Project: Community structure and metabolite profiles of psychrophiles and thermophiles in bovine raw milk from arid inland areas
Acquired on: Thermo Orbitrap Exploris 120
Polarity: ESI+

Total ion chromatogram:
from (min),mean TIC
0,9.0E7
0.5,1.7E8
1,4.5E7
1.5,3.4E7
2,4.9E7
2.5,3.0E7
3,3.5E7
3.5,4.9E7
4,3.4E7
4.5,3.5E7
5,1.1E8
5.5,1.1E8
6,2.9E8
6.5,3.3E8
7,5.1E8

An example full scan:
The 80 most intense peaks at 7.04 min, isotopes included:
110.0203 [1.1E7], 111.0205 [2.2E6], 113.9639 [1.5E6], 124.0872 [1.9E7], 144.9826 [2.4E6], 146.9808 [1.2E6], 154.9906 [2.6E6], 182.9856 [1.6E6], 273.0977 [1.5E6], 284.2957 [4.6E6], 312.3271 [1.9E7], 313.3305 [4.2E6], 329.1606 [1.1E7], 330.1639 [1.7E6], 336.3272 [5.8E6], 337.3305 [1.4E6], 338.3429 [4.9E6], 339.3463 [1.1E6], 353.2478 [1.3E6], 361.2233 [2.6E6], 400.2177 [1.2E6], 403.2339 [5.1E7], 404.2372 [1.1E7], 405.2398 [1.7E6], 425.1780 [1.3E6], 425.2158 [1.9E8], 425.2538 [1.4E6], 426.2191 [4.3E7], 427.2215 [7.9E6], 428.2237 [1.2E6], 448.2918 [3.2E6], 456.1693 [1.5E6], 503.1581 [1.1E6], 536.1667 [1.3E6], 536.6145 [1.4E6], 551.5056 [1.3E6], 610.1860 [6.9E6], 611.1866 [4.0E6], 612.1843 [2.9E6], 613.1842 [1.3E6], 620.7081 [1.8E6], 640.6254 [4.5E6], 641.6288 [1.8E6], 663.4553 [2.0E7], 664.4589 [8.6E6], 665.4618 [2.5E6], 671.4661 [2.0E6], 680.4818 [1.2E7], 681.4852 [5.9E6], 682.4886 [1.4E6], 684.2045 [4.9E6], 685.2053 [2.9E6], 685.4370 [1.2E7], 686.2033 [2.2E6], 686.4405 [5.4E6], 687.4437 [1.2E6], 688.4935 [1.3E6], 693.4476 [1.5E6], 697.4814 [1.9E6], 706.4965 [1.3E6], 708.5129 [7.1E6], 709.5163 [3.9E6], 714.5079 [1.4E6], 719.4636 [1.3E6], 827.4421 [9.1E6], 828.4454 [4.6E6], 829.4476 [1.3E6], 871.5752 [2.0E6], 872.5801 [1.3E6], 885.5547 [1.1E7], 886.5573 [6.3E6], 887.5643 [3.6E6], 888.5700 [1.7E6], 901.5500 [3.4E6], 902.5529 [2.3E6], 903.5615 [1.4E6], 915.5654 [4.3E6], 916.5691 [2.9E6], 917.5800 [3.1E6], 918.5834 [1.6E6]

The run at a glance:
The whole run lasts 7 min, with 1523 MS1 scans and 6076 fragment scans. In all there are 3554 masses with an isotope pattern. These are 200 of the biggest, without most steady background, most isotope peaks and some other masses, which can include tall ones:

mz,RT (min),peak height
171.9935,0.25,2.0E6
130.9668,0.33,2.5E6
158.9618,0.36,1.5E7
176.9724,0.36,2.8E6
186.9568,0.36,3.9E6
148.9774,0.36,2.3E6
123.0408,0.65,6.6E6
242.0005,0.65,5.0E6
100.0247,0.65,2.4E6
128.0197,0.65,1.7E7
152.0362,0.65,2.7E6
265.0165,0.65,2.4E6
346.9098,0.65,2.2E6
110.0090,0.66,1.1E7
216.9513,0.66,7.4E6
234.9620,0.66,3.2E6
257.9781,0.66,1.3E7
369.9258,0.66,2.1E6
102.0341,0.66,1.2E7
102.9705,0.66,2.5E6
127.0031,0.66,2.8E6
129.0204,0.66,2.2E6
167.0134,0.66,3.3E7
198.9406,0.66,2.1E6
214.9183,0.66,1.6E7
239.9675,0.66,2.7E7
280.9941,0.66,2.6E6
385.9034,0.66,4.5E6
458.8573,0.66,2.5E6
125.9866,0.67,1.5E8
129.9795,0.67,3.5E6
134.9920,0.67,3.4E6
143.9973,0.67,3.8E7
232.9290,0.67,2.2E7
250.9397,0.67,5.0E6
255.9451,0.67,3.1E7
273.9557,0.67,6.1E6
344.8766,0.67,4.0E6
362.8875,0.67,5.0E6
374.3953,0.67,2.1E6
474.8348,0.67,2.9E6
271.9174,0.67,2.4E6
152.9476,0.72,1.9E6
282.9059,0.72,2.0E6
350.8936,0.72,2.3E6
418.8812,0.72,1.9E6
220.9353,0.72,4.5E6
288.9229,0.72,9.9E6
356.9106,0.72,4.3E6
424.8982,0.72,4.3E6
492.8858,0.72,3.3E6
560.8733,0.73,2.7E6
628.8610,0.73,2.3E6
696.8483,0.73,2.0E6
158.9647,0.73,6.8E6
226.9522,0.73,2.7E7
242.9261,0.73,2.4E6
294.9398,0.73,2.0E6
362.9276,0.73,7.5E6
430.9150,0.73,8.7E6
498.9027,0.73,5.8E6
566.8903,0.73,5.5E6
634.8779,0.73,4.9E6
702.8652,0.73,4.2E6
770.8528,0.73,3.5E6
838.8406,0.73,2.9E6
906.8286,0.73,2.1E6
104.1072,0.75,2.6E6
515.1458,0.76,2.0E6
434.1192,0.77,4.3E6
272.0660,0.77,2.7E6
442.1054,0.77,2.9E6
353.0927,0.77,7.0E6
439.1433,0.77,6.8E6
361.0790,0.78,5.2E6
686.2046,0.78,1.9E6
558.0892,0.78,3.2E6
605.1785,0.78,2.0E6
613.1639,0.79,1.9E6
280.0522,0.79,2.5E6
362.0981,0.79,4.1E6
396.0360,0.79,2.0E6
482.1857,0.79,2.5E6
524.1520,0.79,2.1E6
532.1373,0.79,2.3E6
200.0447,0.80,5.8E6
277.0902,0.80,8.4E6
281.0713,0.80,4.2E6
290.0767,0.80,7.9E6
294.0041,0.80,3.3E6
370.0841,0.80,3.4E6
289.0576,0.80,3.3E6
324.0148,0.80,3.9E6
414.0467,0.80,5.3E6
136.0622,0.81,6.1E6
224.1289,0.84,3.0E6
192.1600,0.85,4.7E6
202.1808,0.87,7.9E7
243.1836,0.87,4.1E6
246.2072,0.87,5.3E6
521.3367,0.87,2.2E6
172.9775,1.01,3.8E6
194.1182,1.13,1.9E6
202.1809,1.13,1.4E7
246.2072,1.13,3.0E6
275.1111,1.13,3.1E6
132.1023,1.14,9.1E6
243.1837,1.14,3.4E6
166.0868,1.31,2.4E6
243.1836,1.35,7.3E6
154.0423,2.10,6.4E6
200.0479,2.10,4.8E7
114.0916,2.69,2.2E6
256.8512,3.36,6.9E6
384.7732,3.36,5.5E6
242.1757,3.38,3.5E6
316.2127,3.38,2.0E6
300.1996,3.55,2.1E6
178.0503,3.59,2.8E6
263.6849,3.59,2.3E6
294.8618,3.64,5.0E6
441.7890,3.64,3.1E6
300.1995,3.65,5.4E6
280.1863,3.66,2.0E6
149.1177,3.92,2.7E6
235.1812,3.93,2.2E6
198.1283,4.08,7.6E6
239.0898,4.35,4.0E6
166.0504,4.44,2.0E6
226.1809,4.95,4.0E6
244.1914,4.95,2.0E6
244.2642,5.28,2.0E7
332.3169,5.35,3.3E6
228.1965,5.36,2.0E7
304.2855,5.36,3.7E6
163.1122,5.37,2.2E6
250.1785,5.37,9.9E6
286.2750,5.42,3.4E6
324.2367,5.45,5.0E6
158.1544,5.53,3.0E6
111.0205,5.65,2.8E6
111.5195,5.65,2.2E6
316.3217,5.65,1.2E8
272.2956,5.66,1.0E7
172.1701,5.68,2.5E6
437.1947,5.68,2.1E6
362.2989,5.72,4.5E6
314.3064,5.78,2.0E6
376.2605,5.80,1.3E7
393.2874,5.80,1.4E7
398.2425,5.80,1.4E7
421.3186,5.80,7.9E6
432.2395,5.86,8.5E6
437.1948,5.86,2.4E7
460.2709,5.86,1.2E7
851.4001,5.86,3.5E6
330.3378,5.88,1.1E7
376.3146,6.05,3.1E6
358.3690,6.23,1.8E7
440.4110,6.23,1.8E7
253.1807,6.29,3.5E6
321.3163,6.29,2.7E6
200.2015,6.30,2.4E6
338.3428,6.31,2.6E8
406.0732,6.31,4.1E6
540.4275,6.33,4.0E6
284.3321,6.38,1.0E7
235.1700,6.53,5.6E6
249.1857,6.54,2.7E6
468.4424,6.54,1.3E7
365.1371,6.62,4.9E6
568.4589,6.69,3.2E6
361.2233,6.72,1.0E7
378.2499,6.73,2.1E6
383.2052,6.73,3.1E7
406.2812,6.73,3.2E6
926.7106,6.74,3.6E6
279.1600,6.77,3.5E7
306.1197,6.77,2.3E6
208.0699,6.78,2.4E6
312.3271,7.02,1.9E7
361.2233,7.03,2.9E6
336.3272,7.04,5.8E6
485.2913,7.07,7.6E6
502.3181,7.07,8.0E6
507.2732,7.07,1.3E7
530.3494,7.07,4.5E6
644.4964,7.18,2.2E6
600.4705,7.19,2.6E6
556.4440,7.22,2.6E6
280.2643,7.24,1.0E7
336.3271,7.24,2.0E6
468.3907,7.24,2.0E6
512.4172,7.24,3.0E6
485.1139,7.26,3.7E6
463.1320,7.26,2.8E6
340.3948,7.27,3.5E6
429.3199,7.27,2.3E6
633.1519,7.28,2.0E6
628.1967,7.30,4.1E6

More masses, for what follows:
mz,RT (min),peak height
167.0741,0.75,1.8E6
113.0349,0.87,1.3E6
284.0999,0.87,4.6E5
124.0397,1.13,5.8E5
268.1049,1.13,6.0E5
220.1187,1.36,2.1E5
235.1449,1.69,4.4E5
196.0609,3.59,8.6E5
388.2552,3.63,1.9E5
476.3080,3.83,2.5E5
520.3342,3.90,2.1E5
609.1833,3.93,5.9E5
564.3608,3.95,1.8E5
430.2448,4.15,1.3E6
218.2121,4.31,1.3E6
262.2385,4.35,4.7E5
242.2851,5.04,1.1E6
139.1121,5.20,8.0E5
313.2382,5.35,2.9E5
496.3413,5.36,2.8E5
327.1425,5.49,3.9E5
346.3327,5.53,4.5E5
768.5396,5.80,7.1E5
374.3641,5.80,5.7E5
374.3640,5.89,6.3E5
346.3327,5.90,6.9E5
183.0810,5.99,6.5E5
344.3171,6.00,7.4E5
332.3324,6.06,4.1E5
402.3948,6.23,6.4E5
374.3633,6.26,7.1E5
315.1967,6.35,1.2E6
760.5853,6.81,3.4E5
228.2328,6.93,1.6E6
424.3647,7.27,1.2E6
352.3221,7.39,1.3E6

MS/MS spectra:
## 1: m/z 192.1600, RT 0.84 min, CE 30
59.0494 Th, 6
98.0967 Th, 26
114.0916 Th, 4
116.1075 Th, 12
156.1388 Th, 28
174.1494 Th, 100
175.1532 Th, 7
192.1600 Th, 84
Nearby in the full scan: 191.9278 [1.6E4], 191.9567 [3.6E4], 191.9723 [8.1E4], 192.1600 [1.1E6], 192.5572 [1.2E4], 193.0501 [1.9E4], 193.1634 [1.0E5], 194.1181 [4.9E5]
Neutral formula C9H21NO3 ([M+H]+); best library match Triisopropanolamine, SMILES CC(O)CN(CC(C)O)CC(C)O. No standard was run, so an isomer is possible.
Annotated peaks: m/z 59.0494 C3H7O+ (loss of C6H15NO2) | m/z 98.0967 C6H12N+ | m/z 114.0916 C6H12NO+ | m/z 116.1075 C6H14NO+ (loss of C3H8O2) | m/z 156.1388 C9H18NO+ (loss of 2 H2O) | m/z 174.1494 C9H20NO2+ (loss of H2O) | m/z 192.1600 C9H22NO3+ precursor

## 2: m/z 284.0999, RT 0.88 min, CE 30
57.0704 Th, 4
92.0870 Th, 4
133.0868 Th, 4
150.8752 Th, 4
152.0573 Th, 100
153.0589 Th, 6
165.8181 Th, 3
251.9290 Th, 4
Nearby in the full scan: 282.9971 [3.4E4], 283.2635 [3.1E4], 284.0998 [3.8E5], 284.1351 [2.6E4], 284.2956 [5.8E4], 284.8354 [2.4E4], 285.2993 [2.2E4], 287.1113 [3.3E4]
Tentatively Guanosine, Nc1nc2c(ncn2C2OC(CO)C(O)C2O)c(=O)[nH]1 or a related isomer (C10H13N5O5, [M+H]+). (p = 0.50).
Annotated peaks: m/z 152.0573 C5H6N5O+ (loss of C5H8O4)
Possible structures for C10H13N5O5 [M+H]+ (probability): Guanosine, Nc1nc2c(ncn2C2OC(CO)C(O)C2O)c(=O)[nH]1, p=23% | Nc1c2ncn(C3OC(CO)C(O)C3O)c2nc[n+]1[O-], p=5% | Crotonoside, Nc1nc(O)nc2c1ncn2C1OC(CO)C(O)C1O, p=3% | not listed, p=69%

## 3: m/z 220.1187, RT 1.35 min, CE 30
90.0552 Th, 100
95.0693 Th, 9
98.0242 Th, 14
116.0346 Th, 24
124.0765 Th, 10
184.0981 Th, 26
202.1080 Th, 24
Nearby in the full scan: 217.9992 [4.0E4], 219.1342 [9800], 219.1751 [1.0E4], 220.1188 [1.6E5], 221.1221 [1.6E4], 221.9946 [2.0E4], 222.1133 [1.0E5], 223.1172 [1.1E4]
C9H17NO5, seen as [M+H]+. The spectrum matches pantothenic acid, C(=O)(NCCC(=O)O)C(O)C(C)(C)CO (MSI level 2).
Annotated peaks: m/z 90.0552 C3H8NO2+ (loss of C6H10O3) | m/z 98.0242 C4H4NO2+ | m/z 116.0346 C4H6NO3+ from *C(=O)NCCC(=O)O | m/z 124.0765 C7H10NO+ | m/z 184.0981 C9H14NO3+ (loss of 2 H2O) | m/z 202.1080 C9H16NO4+ (loss of H2O)

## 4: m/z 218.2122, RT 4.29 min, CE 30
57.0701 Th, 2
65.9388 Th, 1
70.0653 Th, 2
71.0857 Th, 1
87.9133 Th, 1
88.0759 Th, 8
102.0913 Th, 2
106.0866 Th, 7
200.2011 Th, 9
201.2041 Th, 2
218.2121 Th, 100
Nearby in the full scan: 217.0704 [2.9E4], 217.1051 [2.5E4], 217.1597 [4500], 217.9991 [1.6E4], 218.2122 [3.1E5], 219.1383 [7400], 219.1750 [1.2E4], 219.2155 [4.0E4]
[M+H]+ of C12H27NO2; best candidate, uncertain: 2-[2-hydroxyethyl(octyl)amino]ethanol, CCCCCCCCN(CCO)CCO. (p = 0.58). Likely class: Organonitrogen compounds.
Annotated peaks: m/z 57.0701 C4H9+ (loss of C8H19NO2) | m/z 70.0653 C4H8N+ | m/z 71.0857 C5H11+ (loss of C7H17NO2) | m/z 88.0759 C4H10NO+ (loss of C8H18O) | m/z 102.0913 C5H12NO+ (loss of C7H16O) | m/z 106.0866 C4H12NO2+ (loss of C8H16) | m/z 200.2011 C12H26NO+ (loss of H2O) | m/z 218.2121 C12H28NO2+ precursor
Possible structures (probability): 2-[2-hydroxyethyl(octyl)amino]ethanol, CCCCCCCCN(CCO)CCO as [M+H]+, p=58% | Dodecanoic acid, CCCCCCCCCCCC(=O)O as [M+NH4]+, p=7% | not listed, p=35%

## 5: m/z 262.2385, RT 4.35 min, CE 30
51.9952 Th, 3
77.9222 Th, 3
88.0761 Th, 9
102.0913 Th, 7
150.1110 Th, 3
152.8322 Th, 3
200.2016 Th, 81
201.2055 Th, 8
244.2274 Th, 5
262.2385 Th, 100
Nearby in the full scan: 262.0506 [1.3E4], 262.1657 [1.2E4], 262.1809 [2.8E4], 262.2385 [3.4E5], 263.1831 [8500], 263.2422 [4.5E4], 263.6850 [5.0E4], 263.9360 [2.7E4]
[M+H]+ of C14H31NO3; best candidate, uncertain: 2-[2-(2-hydroxyethoxy)ethyl-octylamino]ethanol, CCCCCCCCN(CCO)CCOCCO. (p = 0.69). Likely class: Organonitrogen compounds.
Annotated peaks: m/z 88.0761 C4H10NO+ (loss of C10H22O2) | m/z 102.0913 C5H12NO+ (loss of C9H20O2) | m/z 200.2016 C12H26NO+ (loss of C2H6O2) | m/z 244.2274 C14H30NO2+ (loss of H2O) | m/z 262.2385 C14H32NO3+ precursor
Possible structures for C14H31NO3 [M+H]+ (probability): 2-[2-(2-hydroxyethoxy)ethyl-octylamino]ethanol, CCCCCCCCN(CCO)CCOCCO, p=69% | not listed, p=31%

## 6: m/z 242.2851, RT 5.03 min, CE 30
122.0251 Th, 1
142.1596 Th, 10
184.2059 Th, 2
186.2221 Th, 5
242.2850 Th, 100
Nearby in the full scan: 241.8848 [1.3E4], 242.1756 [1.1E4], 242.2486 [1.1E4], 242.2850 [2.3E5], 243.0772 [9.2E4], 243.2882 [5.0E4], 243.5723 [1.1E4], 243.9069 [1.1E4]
Tetrabutylammonium, CCCC[N+](CCCC)(CCCC)CCCC; C16H36N, [M]+. No standard was run. (p = 0.95). Likely class: Organonitrogen compounds.
Annotated peaks: m/z 142.1596 C9H20N+ (loss of C7H16) | m/z 184.2059 C12H26N+ (loss of C4H10) | m/z 186.2221 C12H28N+ (loss of C4H8) | m/z 242.2850 C16H36N+ precursor
Possible structures for C16H36N [M]+ (probability): Tetrabutylammonium, CCCC[N+](CCCC)(CCCC)CCCC, p=95% | not listed, p=5%

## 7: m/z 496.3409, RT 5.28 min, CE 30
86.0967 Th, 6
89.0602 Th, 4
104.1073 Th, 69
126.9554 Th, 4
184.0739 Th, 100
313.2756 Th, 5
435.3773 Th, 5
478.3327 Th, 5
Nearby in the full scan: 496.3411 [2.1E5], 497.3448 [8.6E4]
[M+H]+ of LPC 16:0, C24H50NO7P (rule-based lipid annotation).
Annotated peaks: m/z 86.0967 C5H12N+ | m/z 104.1073 C5H14NO+ | m/z 184.0739 C5H15NO4P+

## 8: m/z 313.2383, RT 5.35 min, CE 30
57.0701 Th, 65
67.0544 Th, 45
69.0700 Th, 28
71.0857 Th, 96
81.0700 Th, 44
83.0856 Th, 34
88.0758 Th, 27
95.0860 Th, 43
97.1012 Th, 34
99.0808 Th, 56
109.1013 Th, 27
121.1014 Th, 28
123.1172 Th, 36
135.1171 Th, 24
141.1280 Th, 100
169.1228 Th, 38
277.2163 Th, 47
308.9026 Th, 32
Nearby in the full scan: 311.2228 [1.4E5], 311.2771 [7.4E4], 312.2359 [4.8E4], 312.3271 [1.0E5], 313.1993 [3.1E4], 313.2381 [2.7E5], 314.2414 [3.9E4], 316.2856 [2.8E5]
Probably FA 18:2;O2, C18H32O4, as [M+H]+. (p = 0.80).
Annotated peaks: m/z 57.0701 C4H9+ | m/z 67.0544 C5H7+ | m/z 69.0700 C5H9+ | m/z 71.0857 C5H11+ | m/z 81.0700 C6H9+ | m/z 83.0856 C6H11+ | m/z 95.0860 C7H11+ | m/z 97.1012 C7H13+ | m/z 99.0808 C6H11O+ | m/z 109.1013 C8H13+ | m/z 121.1014 C9H13+ (loss of C9H20O4) | m/z 123.1172 C9H15+ (loss of C9H18O4) | m/z 135.1171 C10H15+ (loss of C8H18O4) | m/z 141.1280 C9H17O+ (loss of C9H16O3) | m/z 169.1228 C10H17O2+ (loss of C8H16O2) | m/z 277.2163 C18H29O2+ (loss of 2 H2O)

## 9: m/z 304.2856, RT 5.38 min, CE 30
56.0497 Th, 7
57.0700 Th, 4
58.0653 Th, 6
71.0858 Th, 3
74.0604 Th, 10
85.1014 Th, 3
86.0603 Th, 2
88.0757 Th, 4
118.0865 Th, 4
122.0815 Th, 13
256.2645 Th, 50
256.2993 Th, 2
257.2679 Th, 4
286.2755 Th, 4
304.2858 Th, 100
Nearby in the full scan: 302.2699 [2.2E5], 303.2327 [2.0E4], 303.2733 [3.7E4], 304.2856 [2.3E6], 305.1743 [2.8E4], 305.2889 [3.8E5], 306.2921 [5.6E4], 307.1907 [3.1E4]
Tentatively N,N-bis(2-hydroxyethyl)tridecan-1-amine oxide, CCCCCCCCCCCCC[N+]([O-])(CCO)CCO or a related isomer (C17H37NO3, [M+H]+). (p = 0.55). Likely class: Organonitrogen compounds.
Annotated peaks: m/z 56.0497 C3H6N+ | m/z 57.0700 C4H9+ | m/z 58.0653 C3H8N+ | m/z 71.0858 C5H11+ | m/z 74.0604 C3H8NO+ | m/z 85.1014 C6H13+ | m/z 88.0757 C4H10NO+ | m/z 118.0865 C5H12NO2+ (loss of C12H26O) | m/z 122.0815 C4H12NO3+ (loss of C13H26) | m/z 256.2645 C16H34NO+ (loss of CH4O2) | m/z 286.2755 C17H36NO2+ (loss of H2O) | m/z 304.2858 C17H38NO3+ precursor

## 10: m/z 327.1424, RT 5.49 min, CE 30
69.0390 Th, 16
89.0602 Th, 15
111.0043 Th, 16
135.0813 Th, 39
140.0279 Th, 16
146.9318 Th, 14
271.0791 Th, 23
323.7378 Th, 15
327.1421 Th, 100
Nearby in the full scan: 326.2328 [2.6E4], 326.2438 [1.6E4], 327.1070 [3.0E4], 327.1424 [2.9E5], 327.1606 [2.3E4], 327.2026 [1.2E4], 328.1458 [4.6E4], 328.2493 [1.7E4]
Tentatively 5-butoxy-3-butoxycarbonyl-3-hydroxy-5-oxopentanoic acid, CCCCOC(=O)CC(O)(CC(=O)O)C(=O)OCCCC or a related isomer (C14H24O7, [M+Na]+). (p = 0.52). Likely class: Carboxylic acids and derivatives. This ion alone may not settle the call.
Annotated peaks: m/z 89.0602 C4H9O2+ | m/z 135.0813 C9H11O+ | m/z 271.0791 C10H16NaO7+ (loss of C4H8) | m/z 327.1421 C14H24NaO7+ precursor

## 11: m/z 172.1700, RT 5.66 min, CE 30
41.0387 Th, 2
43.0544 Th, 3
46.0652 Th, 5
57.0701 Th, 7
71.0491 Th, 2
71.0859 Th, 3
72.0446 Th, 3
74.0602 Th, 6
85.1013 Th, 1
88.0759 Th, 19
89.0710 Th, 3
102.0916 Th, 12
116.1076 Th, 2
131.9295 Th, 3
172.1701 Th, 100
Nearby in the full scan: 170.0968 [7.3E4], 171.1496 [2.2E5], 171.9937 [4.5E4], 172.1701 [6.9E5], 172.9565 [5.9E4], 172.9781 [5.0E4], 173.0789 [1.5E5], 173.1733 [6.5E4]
[M+H]+ of C10H21NO, probably Decanamide, CCCCCCCCCC(N)=O. (p = 0.71).
Annotated peaks: m/z 41.0387 C3H5+ (loss of C7H17NO) | m/z 43.0544 C3H7+ (loss of C7H15NO) | m/z 46.0652 C2H8N+ (loss of C8H14O) | m/z 57.0701 C4H9+ from *CCCC | m/z 71.0491 C4H7O+ (loss of C6H15N) | m/z 71.0859 C5H11+ from *CCCCC | m/z 72.0446 C3H6NO+ (loss of C7H16) | m/z 74.0602 C3H8NO+ (loss of C7H14) | m/z 85.1013 C6H13+ from *CCCCCC | m/z 88.0759 C4H10NO+ from *CCCC(N)=O | m/z 102.0916 C5H12NO+ from *CCCCC(N)=O | m/z 116.1076 C6H14NO+ from *CCCCCC(N)=O | m/z 172.1701 C10H22NO+ precursor
Possible structures for C10H21NO [M+H]+ (probability): Decanamide, CCCCCCCCCC(N)=O, p=71% | not listed, p=29%

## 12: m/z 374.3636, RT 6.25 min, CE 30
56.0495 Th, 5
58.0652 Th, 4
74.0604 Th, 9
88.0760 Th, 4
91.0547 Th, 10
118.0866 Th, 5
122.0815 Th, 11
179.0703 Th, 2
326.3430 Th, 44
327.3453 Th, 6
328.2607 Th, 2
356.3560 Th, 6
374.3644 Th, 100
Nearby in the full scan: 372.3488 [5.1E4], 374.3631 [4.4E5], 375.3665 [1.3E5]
Tentatively N,N-bis(2-hydroxyethyl)octadecan-1-amine oxide, CCCCCCCCCCCCCCCCCC[N+]([O-])(CCO)CCO or a related isomer (C22H47NO3, [M+H]+). (p = 0.58). Likely class: Organonitrogen compounds.
Annotated peaks: m/z 56.0495 C3H6N+ | m/z 58.0652 C3H8N+ | m/z 74.0604 C3H8NO+ | m/z 88.0760 C4H10NO+ | m/z 91.0547 C7H7+ | m/z 118.0866 C5H12NO2+ | m/z 122.0815 C4H12NO3+ | m/z 326.3430 C21H44NO+ (loss of CH4O2) | m/z 374.3644 C22H48NO3+ precursor

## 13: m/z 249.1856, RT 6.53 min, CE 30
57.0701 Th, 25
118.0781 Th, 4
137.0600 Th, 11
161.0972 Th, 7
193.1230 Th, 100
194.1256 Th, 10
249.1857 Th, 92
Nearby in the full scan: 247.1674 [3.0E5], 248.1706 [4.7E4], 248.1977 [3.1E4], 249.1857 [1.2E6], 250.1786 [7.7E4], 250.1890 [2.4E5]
[M+H]+ of C16H24O2, probably 3',5'-Bis(tert-butyl)-4'-hydroxyacetophenone, CC(=O)c1cc(C(C)(C)C)c(O)c(C(C)(C)C)c1. (p = 0.75).
Annotated peaks: m/z 57.0701 C4H9+ from *C(C)(C)C | m/z 137.0600 C8H9O2+ (loss of C8H16) | m/z 161.0972 C11H13O+ (loss of C5H12O) | m/z 193.1230 C12H17O2+ from *c1cc(C(C)=O)cc(C(C)(C)C)c1O | m/z 249.1857 C16H25O2+ precursor
Possible structures for C16H24O2 [M+H]+ (probability): 3',5'-Bis(tert-butyl)-4'-hydroxyacetophenone, CC(=O)c1cc(C(C)(C)C)c(O)c(C(C)(C)C)c1, p=75% | 1-(3,5-ditert-butyl-2-hydroxyphenyl)ethanone, CC(=O)c1cc(C(C)(C)C)cc(C(C)(C)C)c1O, p=3% | 7-tert-butyl-2,2,8-trimethyl-3,4-dihydrochromen-6-ol, Cc1c2c(cc(O)c1C(C)(C)C)CCC(C)(C)O2, p=3% | not listed, p=19%

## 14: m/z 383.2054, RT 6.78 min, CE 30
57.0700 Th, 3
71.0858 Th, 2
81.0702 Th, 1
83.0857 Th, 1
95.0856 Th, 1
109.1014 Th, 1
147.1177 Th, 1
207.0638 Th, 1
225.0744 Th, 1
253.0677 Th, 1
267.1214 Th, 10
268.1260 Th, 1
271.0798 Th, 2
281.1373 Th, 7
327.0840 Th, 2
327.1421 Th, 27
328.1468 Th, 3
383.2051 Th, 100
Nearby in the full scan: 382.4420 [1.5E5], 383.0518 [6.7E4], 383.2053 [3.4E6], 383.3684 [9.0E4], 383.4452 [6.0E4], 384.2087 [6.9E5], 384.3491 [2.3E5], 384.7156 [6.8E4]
[M+Na]+ of C18H32O7, probably Tributyl citrate, CCCCOC(=O)CC(O)(CC(=O)OCCCC)C(=O)OCCCC. (p = 0.87).
Annotated peaks: m/z 57.0700 C4H9+ from *CCCC | m/z 71.0858 C5H11+ | m/z 81.0702 C6H9+ | m/z 83.0857 C6H11+ | m/z 95.0856 C7H11+ | m/z 147.1177 C11H15+ | m/z 207.0638 C9H12NaO4+ (loss of C9H20O3) | m/z 225.0744 C9H14NaO5+ (loss of C9H18O2) | m/z 267.1214 C12H20NaO5+ (loss of C6H12O2) | m/z 271.0798 C10H16NaO7+ (loss of C8H16) | m/z 281.1373 C13H22NaO5+ (loss of C5H10O2) | m/z 327.1421 C14H24NaO7+ (loss of C4H8) | m/z 383.2051 C18H32NaO7+ precursor
Possible structures for C18H32O7 [M+Na]+ (probability): Tributyl citrate, CCCCOC(=O)CC(O)(CC(=O)OCCCC)C(=O)OCCCC, p=87% | tris(2-methylpropyl) 2-hydroxypropane-1,2,3-tricarboxylate, CC(C)COC(=O)CC(O)(CC(=O)OCC(C)C)C(=O)OCC(C)C, p=6% | not listed, p=7%

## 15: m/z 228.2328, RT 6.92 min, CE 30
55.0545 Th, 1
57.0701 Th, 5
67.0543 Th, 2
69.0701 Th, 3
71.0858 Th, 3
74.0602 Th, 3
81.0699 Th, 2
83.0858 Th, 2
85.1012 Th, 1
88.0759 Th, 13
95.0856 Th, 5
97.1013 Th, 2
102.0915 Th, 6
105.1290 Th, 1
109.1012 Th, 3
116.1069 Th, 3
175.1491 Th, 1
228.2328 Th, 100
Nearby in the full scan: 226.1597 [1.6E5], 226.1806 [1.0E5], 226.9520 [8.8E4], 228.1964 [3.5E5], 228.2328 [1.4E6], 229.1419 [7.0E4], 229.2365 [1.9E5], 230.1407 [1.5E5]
Tetradecanamide, CCCCCCCCCCCCCC(N)=O or a close isomer (C14H29NO, [M+H]+). (p = 0.91). Likely class: Fatty Acyls.
Annotated peaks: m/z 55.0545 C4H7+ (loss of C10H23NO) | m/z 57.0701 C4H9+ (loss of C10H21NO) | m/z 67.0543 C5H7+ | m/z 69.0701 C5H9+ (loss of C9H21NO) | m/z 71.0858 C5H11+ (loss of C9H19NO) | m/z 74.0602 C3H8NO+ (loss of C11H22) | m/z 81.0699 C6H9+ | m/z 83.0858 C6H11+ (loss of C8H19NO) | m/z 85.1012 C6H13+ (loss of C8H17NO) | m/z 88.0759 C4H10NO+ (loss of C10H20) | m/z 95.0856 C7H11+ | m/z 97.1013 C7H13+ (loss of C7H17NO) | m/z 102.0915 C5H12NO+ (loss of C9H18) | m/z 109.1012 C8H13+ | m/z 116.1069 C6H14NO+ (loss of C8H16) | m/z 228.2328 C14H30NO+ precursor

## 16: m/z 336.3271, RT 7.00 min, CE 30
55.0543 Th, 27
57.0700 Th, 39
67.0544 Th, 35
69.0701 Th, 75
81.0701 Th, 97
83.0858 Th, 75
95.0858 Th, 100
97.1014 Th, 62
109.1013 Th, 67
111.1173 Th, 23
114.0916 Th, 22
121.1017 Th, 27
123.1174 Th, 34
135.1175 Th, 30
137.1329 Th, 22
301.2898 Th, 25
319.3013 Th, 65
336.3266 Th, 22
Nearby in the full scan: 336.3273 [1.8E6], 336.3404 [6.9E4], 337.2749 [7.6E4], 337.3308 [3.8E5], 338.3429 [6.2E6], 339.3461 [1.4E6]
A weak lead: FA 22:2 amide, C22H41NO, [M+H]+. (p = 0.61).
Annotated peaks: m/z 55.0543 C4H7+ | m/z 57.0700 C4H9+ | m/z 67.0544 C5H7+ | m/z 69.0701 C5H9+ | m/z 81.0701 C6H9+ | m/z 83.0858 C6H11+ | m/z 95.0858 C7H11+ | m/z 97.1014 C7H13+ | m/z 109.1013 C8H13+ | m/z 111.1173 C8H15+ | m/z 114.0916 C6H12NO+ | m/z 121.1017 C9H13+ | m/z 123.1174 C9H15+ | m/z 135.1175 C10H15+ | m/z 137.1329 C10H17+ (loss of C12H25NO) | m/z 301.2898 C22H37+ (loss of H2O + NH3) | m/z 319.3013 C22H39O+ (loss of NH3) | m/z 336.3266 C22H42NO+ precursor

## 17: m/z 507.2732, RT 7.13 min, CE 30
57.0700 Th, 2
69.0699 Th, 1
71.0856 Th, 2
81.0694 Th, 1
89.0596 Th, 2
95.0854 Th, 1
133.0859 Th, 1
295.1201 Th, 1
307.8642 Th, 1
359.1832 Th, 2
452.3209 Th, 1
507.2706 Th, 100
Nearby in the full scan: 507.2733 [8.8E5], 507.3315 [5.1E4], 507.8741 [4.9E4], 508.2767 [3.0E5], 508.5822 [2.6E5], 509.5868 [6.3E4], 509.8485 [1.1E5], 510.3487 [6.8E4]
[M+Na]+ of C29H40O6; probably CCCc1ccc(C2OC(C(O)CO)C3OC(c4ccc(CCC)cc4)OC(CCC)C3O2)cc1 or a near isomer. This ion alone may not settle the call. (p = 0.84).
Annotated peaks: m/z 57.0700 C4H9+ | m/z 69.0699 C5H9+ | m/z 71.0856 C5H11+ | m/z 81.0694 C6H9+ | m/z 95.0854 C7H11+ | m/z 359.1832 C19H28NaO5+ (loss of C10H12O) | m/z 507.2706 C29H40NaO6+ precursor

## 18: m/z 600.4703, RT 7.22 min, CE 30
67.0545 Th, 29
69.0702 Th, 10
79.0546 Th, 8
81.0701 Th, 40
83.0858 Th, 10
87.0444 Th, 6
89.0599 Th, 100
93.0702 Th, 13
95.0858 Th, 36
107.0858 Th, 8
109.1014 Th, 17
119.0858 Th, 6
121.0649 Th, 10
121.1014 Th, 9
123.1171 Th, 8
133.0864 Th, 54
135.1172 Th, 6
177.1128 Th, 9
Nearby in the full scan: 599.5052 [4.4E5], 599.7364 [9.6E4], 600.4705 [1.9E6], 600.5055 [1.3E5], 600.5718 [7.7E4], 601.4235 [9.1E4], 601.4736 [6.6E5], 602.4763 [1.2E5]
Tentatively Polidocanol, CCCCCCCCCCCCOCCOCCOCCOCCOCCOCCOCCOCCOCCO or a related isomer (C30H62O10, [M+NH4]+). (p = 0.54).
Annotated peaks: m/z 67.0545 C5H7+ | m/z 69.0702 C5H9+ | m/z 79.0546 C6H7+ | m/z 81.0701 C6H9+ | m/z 83.0858 C6H11+ | m/z 87.0444 C4H7O2+ | m/z 89.0599 C4H9O2+ | m/z 93.0702 C7H9+ | m/z 95.0858 C7H11+ | m/z 107.0858 C8H11+ | m/z 109.1014 C8H13+ | m/z 119.0858 C9H11+ | m/z 121.0649 C8H9O+ | m/z 121.1014 C9H13+ | m/z 123.1171 C9H15+ | m/z 133.0864 C6H13O3+ | m/z 135.1172 C10H15+ | m/z 177.1128 C8H17O4+

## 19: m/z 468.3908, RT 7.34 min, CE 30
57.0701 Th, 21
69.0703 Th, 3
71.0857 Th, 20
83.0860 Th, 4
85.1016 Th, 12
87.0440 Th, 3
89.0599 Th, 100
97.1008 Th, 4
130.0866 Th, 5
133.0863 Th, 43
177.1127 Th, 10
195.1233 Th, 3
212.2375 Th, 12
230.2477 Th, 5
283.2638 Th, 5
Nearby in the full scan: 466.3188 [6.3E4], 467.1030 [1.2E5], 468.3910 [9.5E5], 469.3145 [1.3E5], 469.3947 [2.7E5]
Tentatively Hexaethylene glycol monododecyl ether, CCCCCCCCCCCCOCCOCCOCCOCCOCCOCCO or a related isomer (C24H50O7, [M+NH4]+). (p = 0.55).
Annotated peaks: m/z 57.0701 C4H9+ | m/z 71.0857 C5H11+ | m/z 85.1016 C6H13+ | m/z 212.2375 C14H30N+ | m/z 230.2477 C14H32NO+

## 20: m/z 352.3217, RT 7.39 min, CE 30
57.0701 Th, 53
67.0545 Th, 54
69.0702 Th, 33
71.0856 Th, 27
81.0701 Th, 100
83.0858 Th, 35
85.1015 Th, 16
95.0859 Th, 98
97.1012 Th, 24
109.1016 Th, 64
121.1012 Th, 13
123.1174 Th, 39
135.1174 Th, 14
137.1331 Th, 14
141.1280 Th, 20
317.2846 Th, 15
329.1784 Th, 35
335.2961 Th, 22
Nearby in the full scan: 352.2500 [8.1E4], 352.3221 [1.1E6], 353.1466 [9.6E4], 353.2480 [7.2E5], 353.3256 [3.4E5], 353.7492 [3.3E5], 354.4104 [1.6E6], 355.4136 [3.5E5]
A weak lead: FA 22:3, C22H38O2, [M+NH4]+. (p = 0.52).
Annotated peaks: m/z 57.0701 C4H9+ | m/z 67.0545 C5H7+ | m/z 69.0702 C5H9+ | m/z 71.0856 C5H11+ | m/z 81.0701 C6H9+ | m/z 83.0858 C6H11+ | m/z 85.1015 C6H13+ | m/z 95.0859 C7H11+ | m/z 97.1012 C7H13+ | m/z 109.1016 C8H13+ | m/z 121.1012 C9H13+ | m/z 123.1174 C9H15+ | m/z 135.1174 C10H15+ | m/z 137.1331 C10H17+ | m/z 141.1280 C9H17O+ | m/z 317.2846 C22H37O+ (loss of H2O + NH3) | m/z 335.2961 C22H39O2+ (loss of NH3)

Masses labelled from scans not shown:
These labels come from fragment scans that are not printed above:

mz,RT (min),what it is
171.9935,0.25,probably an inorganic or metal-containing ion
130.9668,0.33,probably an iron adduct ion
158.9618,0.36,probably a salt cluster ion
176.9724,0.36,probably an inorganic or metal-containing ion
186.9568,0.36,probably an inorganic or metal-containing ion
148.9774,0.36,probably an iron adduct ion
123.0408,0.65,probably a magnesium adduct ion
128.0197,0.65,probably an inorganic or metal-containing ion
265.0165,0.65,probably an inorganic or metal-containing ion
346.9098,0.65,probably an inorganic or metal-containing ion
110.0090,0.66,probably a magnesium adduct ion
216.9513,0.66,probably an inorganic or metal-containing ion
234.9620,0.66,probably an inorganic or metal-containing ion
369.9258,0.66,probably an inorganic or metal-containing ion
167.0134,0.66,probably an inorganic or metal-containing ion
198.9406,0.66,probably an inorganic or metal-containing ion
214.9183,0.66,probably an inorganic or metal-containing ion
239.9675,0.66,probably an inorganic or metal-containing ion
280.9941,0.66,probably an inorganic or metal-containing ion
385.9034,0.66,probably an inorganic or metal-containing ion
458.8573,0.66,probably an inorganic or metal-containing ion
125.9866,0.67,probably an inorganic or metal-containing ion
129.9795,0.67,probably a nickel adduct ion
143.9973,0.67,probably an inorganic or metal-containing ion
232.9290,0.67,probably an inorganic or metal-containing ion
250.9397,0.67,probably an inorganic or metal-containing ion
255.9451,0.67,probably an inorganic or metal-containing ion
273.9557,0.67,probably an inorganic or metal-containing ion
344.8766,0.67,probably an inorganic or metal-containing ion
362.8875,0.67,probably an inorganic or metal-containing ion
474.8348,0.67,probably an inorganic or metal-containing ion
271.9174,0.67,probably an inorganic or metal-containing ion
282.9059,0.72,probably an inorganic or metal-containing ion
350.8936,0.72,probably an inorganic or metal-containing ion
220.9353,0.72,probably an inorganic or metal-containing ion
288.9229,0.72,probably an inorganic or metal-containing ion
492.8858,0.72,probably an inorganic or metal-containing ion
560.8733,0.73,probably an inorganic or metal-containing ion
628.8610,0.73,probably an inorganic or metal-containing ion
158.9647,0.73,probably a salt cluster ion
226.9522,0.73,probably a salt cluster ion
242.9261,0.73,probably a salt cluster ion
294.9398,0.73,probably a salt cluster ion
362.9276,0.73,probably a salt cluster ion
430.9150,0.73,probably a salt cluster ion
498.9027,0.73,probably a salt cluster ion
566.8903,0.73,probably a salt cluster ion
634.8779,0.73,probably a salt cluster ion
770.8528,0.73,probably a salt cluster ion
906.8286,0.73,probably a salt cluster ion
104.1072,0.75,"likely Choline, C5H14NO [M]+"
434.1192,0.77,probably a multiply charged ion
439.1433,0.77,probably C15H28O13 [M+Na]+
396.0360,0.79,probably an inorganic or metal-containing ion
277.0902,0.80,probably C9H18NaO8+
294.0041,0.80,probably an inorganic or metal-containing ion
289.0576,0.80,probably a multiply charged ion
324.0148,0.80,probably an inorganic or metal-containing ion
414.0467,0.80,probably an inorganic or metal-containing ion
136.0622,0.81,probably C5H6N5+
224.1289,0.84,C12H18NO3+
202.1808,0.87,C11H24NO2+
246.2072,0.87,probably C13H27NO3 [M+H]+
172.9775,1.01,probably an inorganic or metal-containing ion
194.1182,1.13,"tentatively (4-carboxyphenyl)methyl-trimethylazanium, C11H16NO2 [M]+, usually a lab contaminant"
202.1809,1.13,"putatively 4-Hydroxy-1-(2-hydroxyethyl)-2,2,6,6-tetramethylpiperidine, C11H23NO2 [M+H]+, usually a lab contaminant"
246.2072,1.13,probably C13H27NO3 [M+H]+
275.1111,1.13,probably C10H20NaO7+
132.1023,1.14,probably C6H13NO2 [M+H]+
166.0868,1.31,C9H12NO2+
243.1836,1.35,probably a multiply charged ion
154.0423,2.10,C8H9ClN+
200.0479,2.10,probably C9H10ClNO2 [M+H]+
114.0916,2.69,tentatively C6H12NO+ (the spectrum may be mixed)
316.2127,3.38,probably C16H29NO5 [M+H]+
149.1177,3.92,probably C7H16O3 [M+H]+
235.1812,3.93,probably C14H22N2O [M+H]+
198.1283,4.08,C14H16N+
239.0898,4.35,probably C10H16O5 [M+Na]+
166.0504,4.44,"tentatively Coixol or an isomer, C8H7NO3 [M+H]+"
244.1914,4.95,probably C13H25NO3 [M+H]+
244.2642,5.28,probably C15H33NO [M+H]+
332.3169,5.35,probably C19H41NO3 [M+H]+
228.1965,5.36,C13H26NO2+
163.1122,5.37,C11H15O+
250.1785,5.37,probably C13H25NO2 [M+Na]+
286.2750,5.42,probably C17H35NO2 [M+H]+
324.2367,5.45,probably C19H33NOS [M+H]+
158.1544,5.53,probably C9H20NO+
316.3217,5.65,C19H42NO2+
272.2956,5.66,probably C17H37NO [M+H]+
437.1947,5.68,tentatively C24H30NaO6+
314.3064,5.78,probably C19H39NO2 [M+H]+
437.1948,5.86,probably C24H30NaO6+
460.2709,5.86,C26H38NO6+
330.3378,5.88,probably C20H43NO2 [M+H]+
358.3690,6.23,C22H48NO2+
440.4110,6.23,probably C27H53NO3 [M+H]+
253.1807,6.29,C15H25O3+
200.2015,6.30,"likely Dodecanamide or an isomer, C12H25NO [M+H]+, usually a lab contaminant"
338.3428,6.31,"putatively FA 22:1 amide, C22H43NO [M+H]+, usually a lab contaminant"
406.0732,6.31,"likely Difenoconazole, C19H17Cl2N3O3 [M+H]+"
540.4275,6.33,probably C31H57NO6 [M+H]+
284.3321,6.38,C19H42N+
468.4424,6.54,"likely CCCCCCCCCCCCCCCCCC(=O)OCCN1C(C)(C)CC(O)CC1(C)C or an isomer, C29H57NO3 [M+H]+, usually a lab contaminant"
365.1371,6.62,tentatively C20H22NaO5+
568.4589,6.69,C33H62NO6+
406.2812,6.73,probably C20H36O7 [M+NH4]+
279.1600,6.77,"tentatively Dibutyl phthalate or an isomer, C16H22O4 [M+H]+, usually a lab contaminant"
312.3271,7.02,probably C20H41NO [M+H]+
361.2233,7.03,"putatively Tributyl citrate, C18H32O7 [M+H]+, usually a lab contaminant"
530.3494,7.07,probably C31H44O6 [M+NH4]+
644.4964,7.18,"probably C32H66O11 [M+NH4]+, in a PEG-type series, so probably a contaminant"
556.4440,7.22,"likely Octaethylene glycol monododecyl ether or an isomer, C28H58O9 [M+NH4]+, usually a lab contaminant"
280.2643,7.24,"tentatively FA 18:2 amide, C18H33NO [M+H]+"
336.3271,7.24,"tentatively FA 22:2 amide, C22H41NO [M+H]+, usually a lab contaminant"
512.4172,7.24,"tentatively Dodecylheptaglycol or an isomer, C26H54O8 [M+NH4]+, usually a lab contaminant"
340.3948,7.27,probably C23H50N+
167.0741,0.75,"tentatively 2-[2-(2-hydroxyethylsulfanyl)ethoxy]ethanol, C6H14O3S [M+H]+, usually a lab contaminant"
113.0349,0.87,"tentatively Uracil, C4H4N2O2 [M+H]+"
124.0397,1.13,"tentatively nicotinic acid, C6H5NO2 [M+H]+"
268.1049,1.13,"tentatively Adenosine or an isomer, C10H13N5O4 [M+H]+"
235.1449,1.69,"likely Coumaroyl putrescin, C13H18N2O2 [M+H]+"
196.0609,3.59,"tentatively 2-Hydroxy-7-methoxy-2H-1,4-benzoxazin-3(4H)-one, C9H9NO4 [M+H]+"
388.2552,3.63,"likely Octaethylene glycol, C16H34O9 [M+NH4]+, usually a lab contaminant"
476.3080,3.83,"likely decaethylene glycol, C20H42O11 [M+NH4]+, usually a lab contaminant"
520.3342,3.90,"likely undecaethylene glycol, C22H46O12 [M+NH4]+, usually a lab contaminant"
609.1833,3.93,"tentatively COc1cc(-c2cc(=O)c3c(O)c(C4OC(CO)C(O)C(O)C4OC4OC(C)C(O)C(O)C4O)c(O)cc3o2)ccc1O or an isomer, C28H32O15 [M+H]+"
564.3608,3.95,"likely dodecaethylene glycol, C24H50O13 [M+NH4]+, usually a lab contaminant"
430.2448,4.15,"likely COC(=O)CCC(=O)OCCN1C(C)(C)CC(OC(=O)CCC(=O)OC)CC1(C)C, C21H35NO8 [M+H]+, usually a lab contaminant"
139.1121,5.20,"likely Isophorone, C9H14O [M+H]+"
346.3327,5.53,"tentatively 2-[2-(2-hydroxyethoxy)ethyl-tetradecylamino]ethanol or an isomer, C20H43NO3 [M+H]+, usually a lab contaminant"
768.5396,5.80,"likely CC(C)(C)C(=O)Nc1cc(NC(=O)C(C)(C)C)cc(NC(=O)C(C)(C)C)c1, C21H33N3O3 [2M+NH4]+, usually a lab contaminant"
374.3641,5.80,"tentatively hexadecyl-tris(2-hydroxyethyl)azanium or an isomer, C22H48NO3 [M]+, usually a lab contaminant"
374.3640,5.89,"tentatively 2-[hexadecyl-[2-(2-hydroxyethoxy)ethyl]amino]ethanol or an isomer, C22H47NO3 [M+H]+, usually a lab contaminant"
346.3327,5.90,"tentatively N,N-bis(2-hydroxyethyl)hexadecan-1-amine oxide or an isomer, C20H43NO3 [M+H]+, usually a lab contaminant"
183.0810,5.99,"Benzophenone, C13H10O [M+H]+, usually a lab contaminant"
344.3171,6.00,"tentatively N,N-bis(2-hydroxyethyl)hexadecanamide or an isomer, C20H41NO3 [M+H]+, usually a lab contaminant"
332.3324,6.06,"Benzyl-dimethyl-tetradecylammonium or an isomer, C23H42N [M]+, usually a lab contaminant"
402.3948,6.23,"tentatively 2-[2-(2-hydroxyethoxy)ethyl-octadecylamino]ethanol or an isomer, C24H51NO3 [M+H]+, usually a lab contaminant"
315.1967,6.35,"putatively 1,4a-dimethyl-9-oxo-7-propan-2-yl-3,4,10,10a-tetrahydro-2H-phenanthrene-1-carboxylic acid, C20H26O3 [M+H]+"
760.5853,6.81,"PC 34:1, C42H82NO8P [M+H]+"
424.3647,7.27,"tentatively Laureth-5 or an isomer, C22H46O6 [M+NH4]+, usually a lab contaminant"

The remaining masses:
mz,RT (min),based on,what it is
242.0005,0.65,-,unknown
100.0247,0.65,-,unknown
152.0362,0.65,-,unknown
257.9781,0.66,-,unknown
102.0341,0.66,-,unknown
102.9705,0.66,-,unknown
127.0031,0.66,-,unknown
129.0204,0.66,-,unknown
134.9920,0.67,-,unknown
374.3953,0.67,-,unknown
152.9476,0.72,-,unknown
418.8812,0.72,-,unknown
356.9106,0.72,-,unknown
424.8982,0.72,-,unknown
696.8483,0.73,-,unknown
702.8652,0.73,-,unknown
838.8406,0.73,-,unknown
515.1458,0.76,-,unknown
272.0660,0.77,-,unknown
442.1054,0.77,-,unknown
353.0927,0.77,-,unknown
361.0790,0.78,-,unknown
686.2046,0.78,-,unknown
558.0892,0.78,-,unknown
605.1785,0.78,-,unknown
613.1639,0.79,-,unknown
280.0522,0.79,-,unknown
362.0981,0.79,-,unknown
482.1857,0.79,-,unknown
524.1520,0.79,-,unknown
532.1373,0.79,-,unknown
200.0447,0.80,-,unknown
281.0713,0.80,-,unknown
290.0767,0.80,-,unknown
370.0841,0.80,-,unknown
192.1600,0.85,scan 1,"putatively Triisopropanolamine, C9H21NO3 [M+H]+, usually a lab contaminant"
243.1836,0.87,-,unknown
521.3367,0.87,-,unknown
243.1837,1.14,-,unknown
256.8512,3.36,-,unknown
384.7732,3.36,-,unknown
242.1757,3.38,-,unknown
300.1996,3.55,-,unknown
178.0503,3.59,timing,probably [M+H-H2O]+ of the molecule that gives 196.0609 (C9H9NO4)
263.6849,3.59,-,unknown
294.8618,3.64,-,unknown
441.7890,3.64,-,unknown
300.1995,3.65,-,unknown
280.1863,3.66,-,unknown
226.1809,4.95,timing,probably [M+H-H2O]+ of the molecule that gives 244.1914 (C13H25NO3)
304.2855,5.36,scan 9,"tentatively N,N-bis(2-hydroxyethyl)tridecan-1-amine oxide or an isomer, C17H37NO3 [M+H]+, usually a lab contaminant"
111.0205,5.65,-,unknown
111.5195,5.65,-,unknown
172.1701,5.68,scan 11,"likely Decanamide, C10H21NO [M+H]+"
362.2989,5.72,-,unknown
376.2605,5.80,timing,"probably [M+H]+ of the molecule that gives 768.5396 (C21H33N3O3), usually a lab contaminant"
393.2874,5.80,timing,"probably [M+NH4]+ of the molecule that gives 768.5396 (C21H33N3O3), usually a lab contaminant"
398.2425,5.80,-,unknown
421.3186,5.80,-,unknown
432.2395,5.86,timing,probably [M+NH4]+ of the molecule that gives 437.1948 (C24H30O6)
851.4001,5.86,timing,probably [2M+Na]+ of the molecule that gives 437.1948 (C24H30O6)
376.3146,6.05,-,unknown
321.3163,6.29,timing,"probably [M+H-NH3]+ of the molecule that gives 338.3428 (putatively FA 22:1 amide), usually a lab contaminant"
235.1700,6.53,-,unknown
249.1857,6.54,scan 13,"likely 3',5'-Bis(tert-butyl)-4'-hydroxyacetophenone, C16H24O2 [M+H]+, usually a lab contaminant"
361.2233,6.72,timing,"probably [M+H]+ of the molecule that gives 383.2052 (likely Tributyl citrate), usually a lab contaminant"
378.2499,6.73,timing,"probably [M+NH4]+ of the molecule that gives 383.2052 (likely Tributyl citrate), usually a lab contaminant"
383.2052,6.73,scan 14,"likely Tributyl citrate, C18H32O7 [M+Na]+, usually a lab contaminant"
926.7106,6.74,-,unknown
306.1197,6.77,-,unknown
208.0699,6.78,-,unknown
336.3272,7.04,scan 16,"tentatively FA 22:2 amide, C22H41NO [M+H]+, usually a lab contaminant"
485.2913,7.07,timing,probably [M+H]+ of the molecule that gives 507.2732 (C29H40O6)
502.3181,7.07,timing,probably [M+NH4]+ of the molecule that gives 507.2732 (C29H40O6)
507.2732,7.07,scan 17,"likely CCCc1ccc(C2OC(C(O)CO)C3OC(c4ccc(CCC)cc4)OC(CCC)C3O2)cc1 or an isomer, C29H40O6 [M+Na]+"
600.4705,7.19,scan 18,"tentatively Polidocanol or an isomer, C30H62O10 [M+NH4]+, usually a lab contaminant"
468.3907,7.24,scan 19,"tentatively Hexaethylene glycol monododecyl ether or an isomer, C24H50O7 [M+NH4]+, usually a lab contaminant"
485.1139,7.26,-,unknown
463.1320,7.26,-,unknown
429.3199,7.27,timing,"probably [M+Na]+ of the molecule that gives 424.3647 (tentatively Laureth-5 or an isomer), usually a lab contaminant"
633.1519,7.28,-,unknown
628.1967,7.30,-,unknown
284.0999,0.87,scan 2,"tentatively Guanosine or an isomer, C10H13N5O5 [M+H]+"
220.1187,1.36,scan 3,"putatively pantothenic acid, C9H17NO5 [M+H]+"
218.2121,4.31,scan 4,"tentatively 2-[2-hydroxyethyl(octyl)amino]ethanol, C12H27NO2 [M+H]+, usually a lab contaminant"
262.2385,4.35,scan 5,"tentatively 2-[2-(2-hydroxyethoxy)ethyl-octylamino]ethanol, C14H31NO3 [M+H]+, usually a lab contaminant"
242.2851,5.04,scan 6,"Tetrabutylammonium, C16H36N [M]+, usually a lab contaminant"
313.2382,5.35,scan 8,"likely FA 18:2;O2, C18H32O4 [M+H]+"
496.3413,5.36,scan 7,"LPC 16:0, C24H50NO7P [M+H]+"
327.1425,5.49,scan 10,"tentatively 5-butoxy-3-butoxycarbonyl-3-hydroxy-5-oxopentanoic acid or an isomer, C14H24O7 [M+Na]+"
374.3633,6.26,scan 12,"tentatively N,N-bis(2-hydroxyethyl)octadecan-1-amine oxide or an isomer, C22H47NO3 [M+H]+, usually a lab contaminant"
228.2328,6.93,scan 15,"Tetradecanamide or an isomer, C14H29NO [M+H]+, usually a lab contaminant"
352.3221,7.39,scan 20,"tentatively FA 22:3, C22H38O2 [M+NH4]+"

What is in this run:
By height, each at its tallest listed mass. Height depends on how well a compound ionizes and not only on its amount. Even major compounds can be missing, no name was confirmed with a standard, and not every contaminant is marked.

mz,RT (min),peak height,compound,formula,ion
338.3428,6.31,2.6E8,"putatively FA 22:1 amide, usually a lab contaminant",C22H43NO,[M+H]+
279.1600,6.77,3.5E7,"tentatively Dibutyl phthalate or an isomer, usually a lab contaminant",C16H22O4,[M+H]+
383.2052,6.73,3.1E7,"likely Tributyl citrate, usually a lab contaminant",C18H32O7,[M+Na]+
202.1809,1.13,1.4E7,"putatively 4-Hydroxy-1-(2-hydroxyethyl)-2,2,6,6-tetramethylpiperidine, usually a lab contaminant",C11H23NO2,[M+H]+
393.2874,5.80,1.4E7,"likely CC(C)(C)C(=O)Nc1cc(NC(=O)C(C)(C)C)cc(NC(=O)C(C)(C)C)c1, usually a lab contaminant",C21H33N3O3,probably [M+NH4]+
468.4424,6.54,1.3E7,"likely CCCCCCCCCCCCCCCCCC(=O)OCCN1C(C)(C)CC(O)CC1(C)C or an isomer, usually a lab contaminant",C29H57NO3,[M+H]+
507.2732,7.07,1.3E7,likely CCCc1ccc(C2OC(C(O)CO)C3OC(c4ccc(CCC)cc4)OC(CCC)C3O2)cc1 or an isomer,C29H40O6,[M+Na]+
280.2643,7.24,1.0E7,tentatively FA 18:2 amide,C18H33NO,[M+H]+
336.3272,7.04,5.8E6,"tentatively FA 22:2 amide, usually a lab contaminant",C22H41NO,[M+H]+
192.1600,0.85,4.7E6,"putatively Triisopropanolamine, usually a lab contaminant",C9H21NO3,[M+H]+
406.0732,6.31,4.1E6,likely Difenoconazole,C19H17Cl2N3O3,[M+H]+
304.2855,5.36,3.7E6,"tentatively N,N-bis(2-hydroxyethyl)tridecan-1-amine oxide or an isomer, usually a lab contaminant",C17H37NO3,[M+H]+
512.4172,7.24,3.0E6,"tentatively Dodecylheptaglycol or an isomer, usually a lab contaminant",C26H54O8,[M+NH4]+
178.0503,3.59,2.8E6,"tentatively 2-Hydroxy-7-methoxy-2H-1,4-benzoxazin-3(4H)-one",C9H9NO4,probably [M+H-H2O]+
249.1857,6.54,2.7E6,"likely 3',5'-Bis(tert-butyl)-4'-hydroxyacetophenone, usually a lab contaminant",C16H24O2,[M+H]+
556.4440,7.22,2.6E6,"likely Octaethylene glycol monododecyl ether or an isomer, usually a lab contaminant",C28H58O9,[M+NH4]+
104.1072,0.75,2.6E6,likely Choline,C5H14NO,[M]+
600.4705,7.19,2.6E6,"tentatively Polidocanol or an isomer, usually a lab contaminant",C30H62O10,[M+NH4]+
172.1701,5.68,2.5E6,likely Decanamide,C10H21NO,[M+H]+
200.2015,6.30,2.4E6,"likely Dodecanamide or an isomer, usually a lab contaminant",C12H25NO,[M+H]+
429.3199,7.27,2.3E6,"tentatively Laureth-5 or an isomer, usually a lab contaminant",C22H46O6,probably [M+Na]+
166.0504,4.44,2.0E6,tentatively Coixol or an isomer,C8H7NO3,[M+H]+
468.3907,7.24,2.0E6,"tentatively Hexaethylene glycol monododecyl ether or an isomer, usually a lab contaminant",C24H50O7,[M+NH4]+
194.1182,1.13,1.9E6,"tentatively (4-carboxyphenyl)methyl-trimethylazanium, usually a lab contaminant",C11H16NO2,[M]+
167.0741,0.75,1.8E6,"tentatively 2-[2-(2-hydroxyethylsulfanyl)ethoxy]ethanol, usually a lab contaminant",C6H14O3S,[M+H]+
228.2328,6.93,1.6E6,"Tetradecanamide or an isomer, usually a lab contaminant",C14H29NO,[M+H]+
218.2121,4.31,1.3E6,"tentatively 2-[2-hydroxyethyl(octyl)amino]ethanol, usually a lab contaminant",C12H27NO2,[M+H]+
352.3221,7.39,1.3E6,tentatively FA 22:3,C22H38O2,[M+NH4]+
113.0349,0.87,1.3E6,tentatively Uracil,C4H4N2O2,[M+H]+
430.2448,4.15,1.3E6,"likely COC(=O)CCC(=O)OCCN1C(C)(C)CC(OC(=O)CCC(=O)OC)CC1(C)C, usually a lab contaminant",C21H35NO8,[M+H]+
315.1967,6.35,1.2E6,"putatively 1,4a-dimethyl-9-oxo-7-propan-2-yl-3,4,10,10a-tetrahydro-2H-phenanthrene-1-carboxylic acid",C20H26O3,[M+H]+
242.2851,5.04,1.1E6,"Tetrabutylammonium, usually a lab contaminant",C16H36N,[M]+
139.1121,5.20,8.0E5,likely Isophorone,C9H14O,[M+H]+
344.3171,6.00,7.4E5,"tentatively N,N-bis(2-hydroxyethyl)hexadecanamide or an isomer, usually a lab contaminant",C20H41NO3,[M+H]+
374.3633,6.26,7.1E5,"tentatively N,N-bis(2-hydroxyethyl)octadecan-1-amine oxide or an isomer, usually a lab contaminant",C22H47NO3,[M+H]+
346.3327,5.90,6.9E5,"tentatively N,N-bis(2-hydroxyethyl)hexadecan-1-amine oxide or an isomer, usually a lab contaminant",C20H43NO3,[M+H]+
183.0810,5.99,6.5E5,"Benzophenone, usually a lab contaminant",C13H10O,[M+H]+
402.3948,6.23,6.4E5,"tentatively 2-[2-(2-hydroxyethoxy)ethyl-octadecylamino]ethanol or an isomer, usually a lab contaminant",C24H51NO3,[M+H]+
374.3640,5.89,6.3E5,"tentatively 2-[hexadecyl-[2-(2-hydroxyethoxy)ethyl]amino]ethanol or an isomer, usually a lab contaminant",C22H47NO3,[M+H]+
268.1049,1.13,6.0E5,tentatively Adenosine or an isomer,C10H13N5O4,[M+H]+
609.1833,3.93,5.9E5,tentatively COc1cc(-c2cc(=O)c3c(O)c(C4OC(CO)C(O)C(O)C4OC4OC(C)C(O)C(O)C4O)c(O)cc3o2)ccc1O or an isomer,C28H32O15,[M+H]+
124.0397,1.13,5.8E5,tentatively nicotinic acid,C6H5NO2,[M+H]+
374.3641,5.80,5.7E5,"tentatively hexadecyl-tris(2-hydroxyethyl)azanium or an isomer, usually a lab contaminant",C22H48NO3,[M]+
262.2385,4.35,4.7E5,"tentatively 2-[2-(2-hydroxyethoxy)ethyl-octylamino]ethanol, usually a lab contaminant",C14H31NO3,[M+H]+
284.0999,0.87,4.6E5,tentatively Guanosine or an isomer,C10H13N5O5,[M+H]+
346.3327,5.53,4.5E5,"tentatively 2-[2-(2-hydroxyethoxy)ethyl-tetradecylamino]ethanol or an isomer, usually a lab contaminant",C20H43NO3,[M+H]+
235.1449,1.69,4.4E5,likely Coumaroyl putrescin,C13H18N2O2,[M+H]+
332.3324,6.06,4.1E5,"Benzyl-dimethyl-tetradecylammonium or an isomer, usually a lab contaminant",C23H42N,[M]+
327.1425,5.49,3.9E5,tentatively 5-butoxy-3-butoxycarbonyl-3-hydroxy-5-oxopentanoic acid or an isomer,C14H24O7,[M+Na]+
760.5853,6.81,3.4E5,PC 34:1,C42H82NO8P,[M+H]+
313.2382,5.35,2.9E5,likely FA 18:2;O2,C18H32O4,[M+H]+
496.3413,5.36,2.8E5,LPC 16:0,C24H50NO7P,[M+H]+
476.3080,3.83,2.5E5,"likely decaethylene glycol, usually a lab contaminant",C20H42O11,[M+NH4]+
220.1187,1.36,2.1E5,putatively pantothenic acid,C9H17NO5,[M+H]+
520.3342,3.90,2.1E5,"likely undecaethylene glycol, usually a lab contaminant",C22H46O12,[M+NH4]+
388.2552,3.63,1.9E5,"likely Octaethylene glycol, usually a lab contaminant",C16H34O9,[M+NH4]+
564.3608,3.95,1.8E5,"likely dodecaethylene glycol, usually a lab contaminant",C24H50O13,[M+NH4]+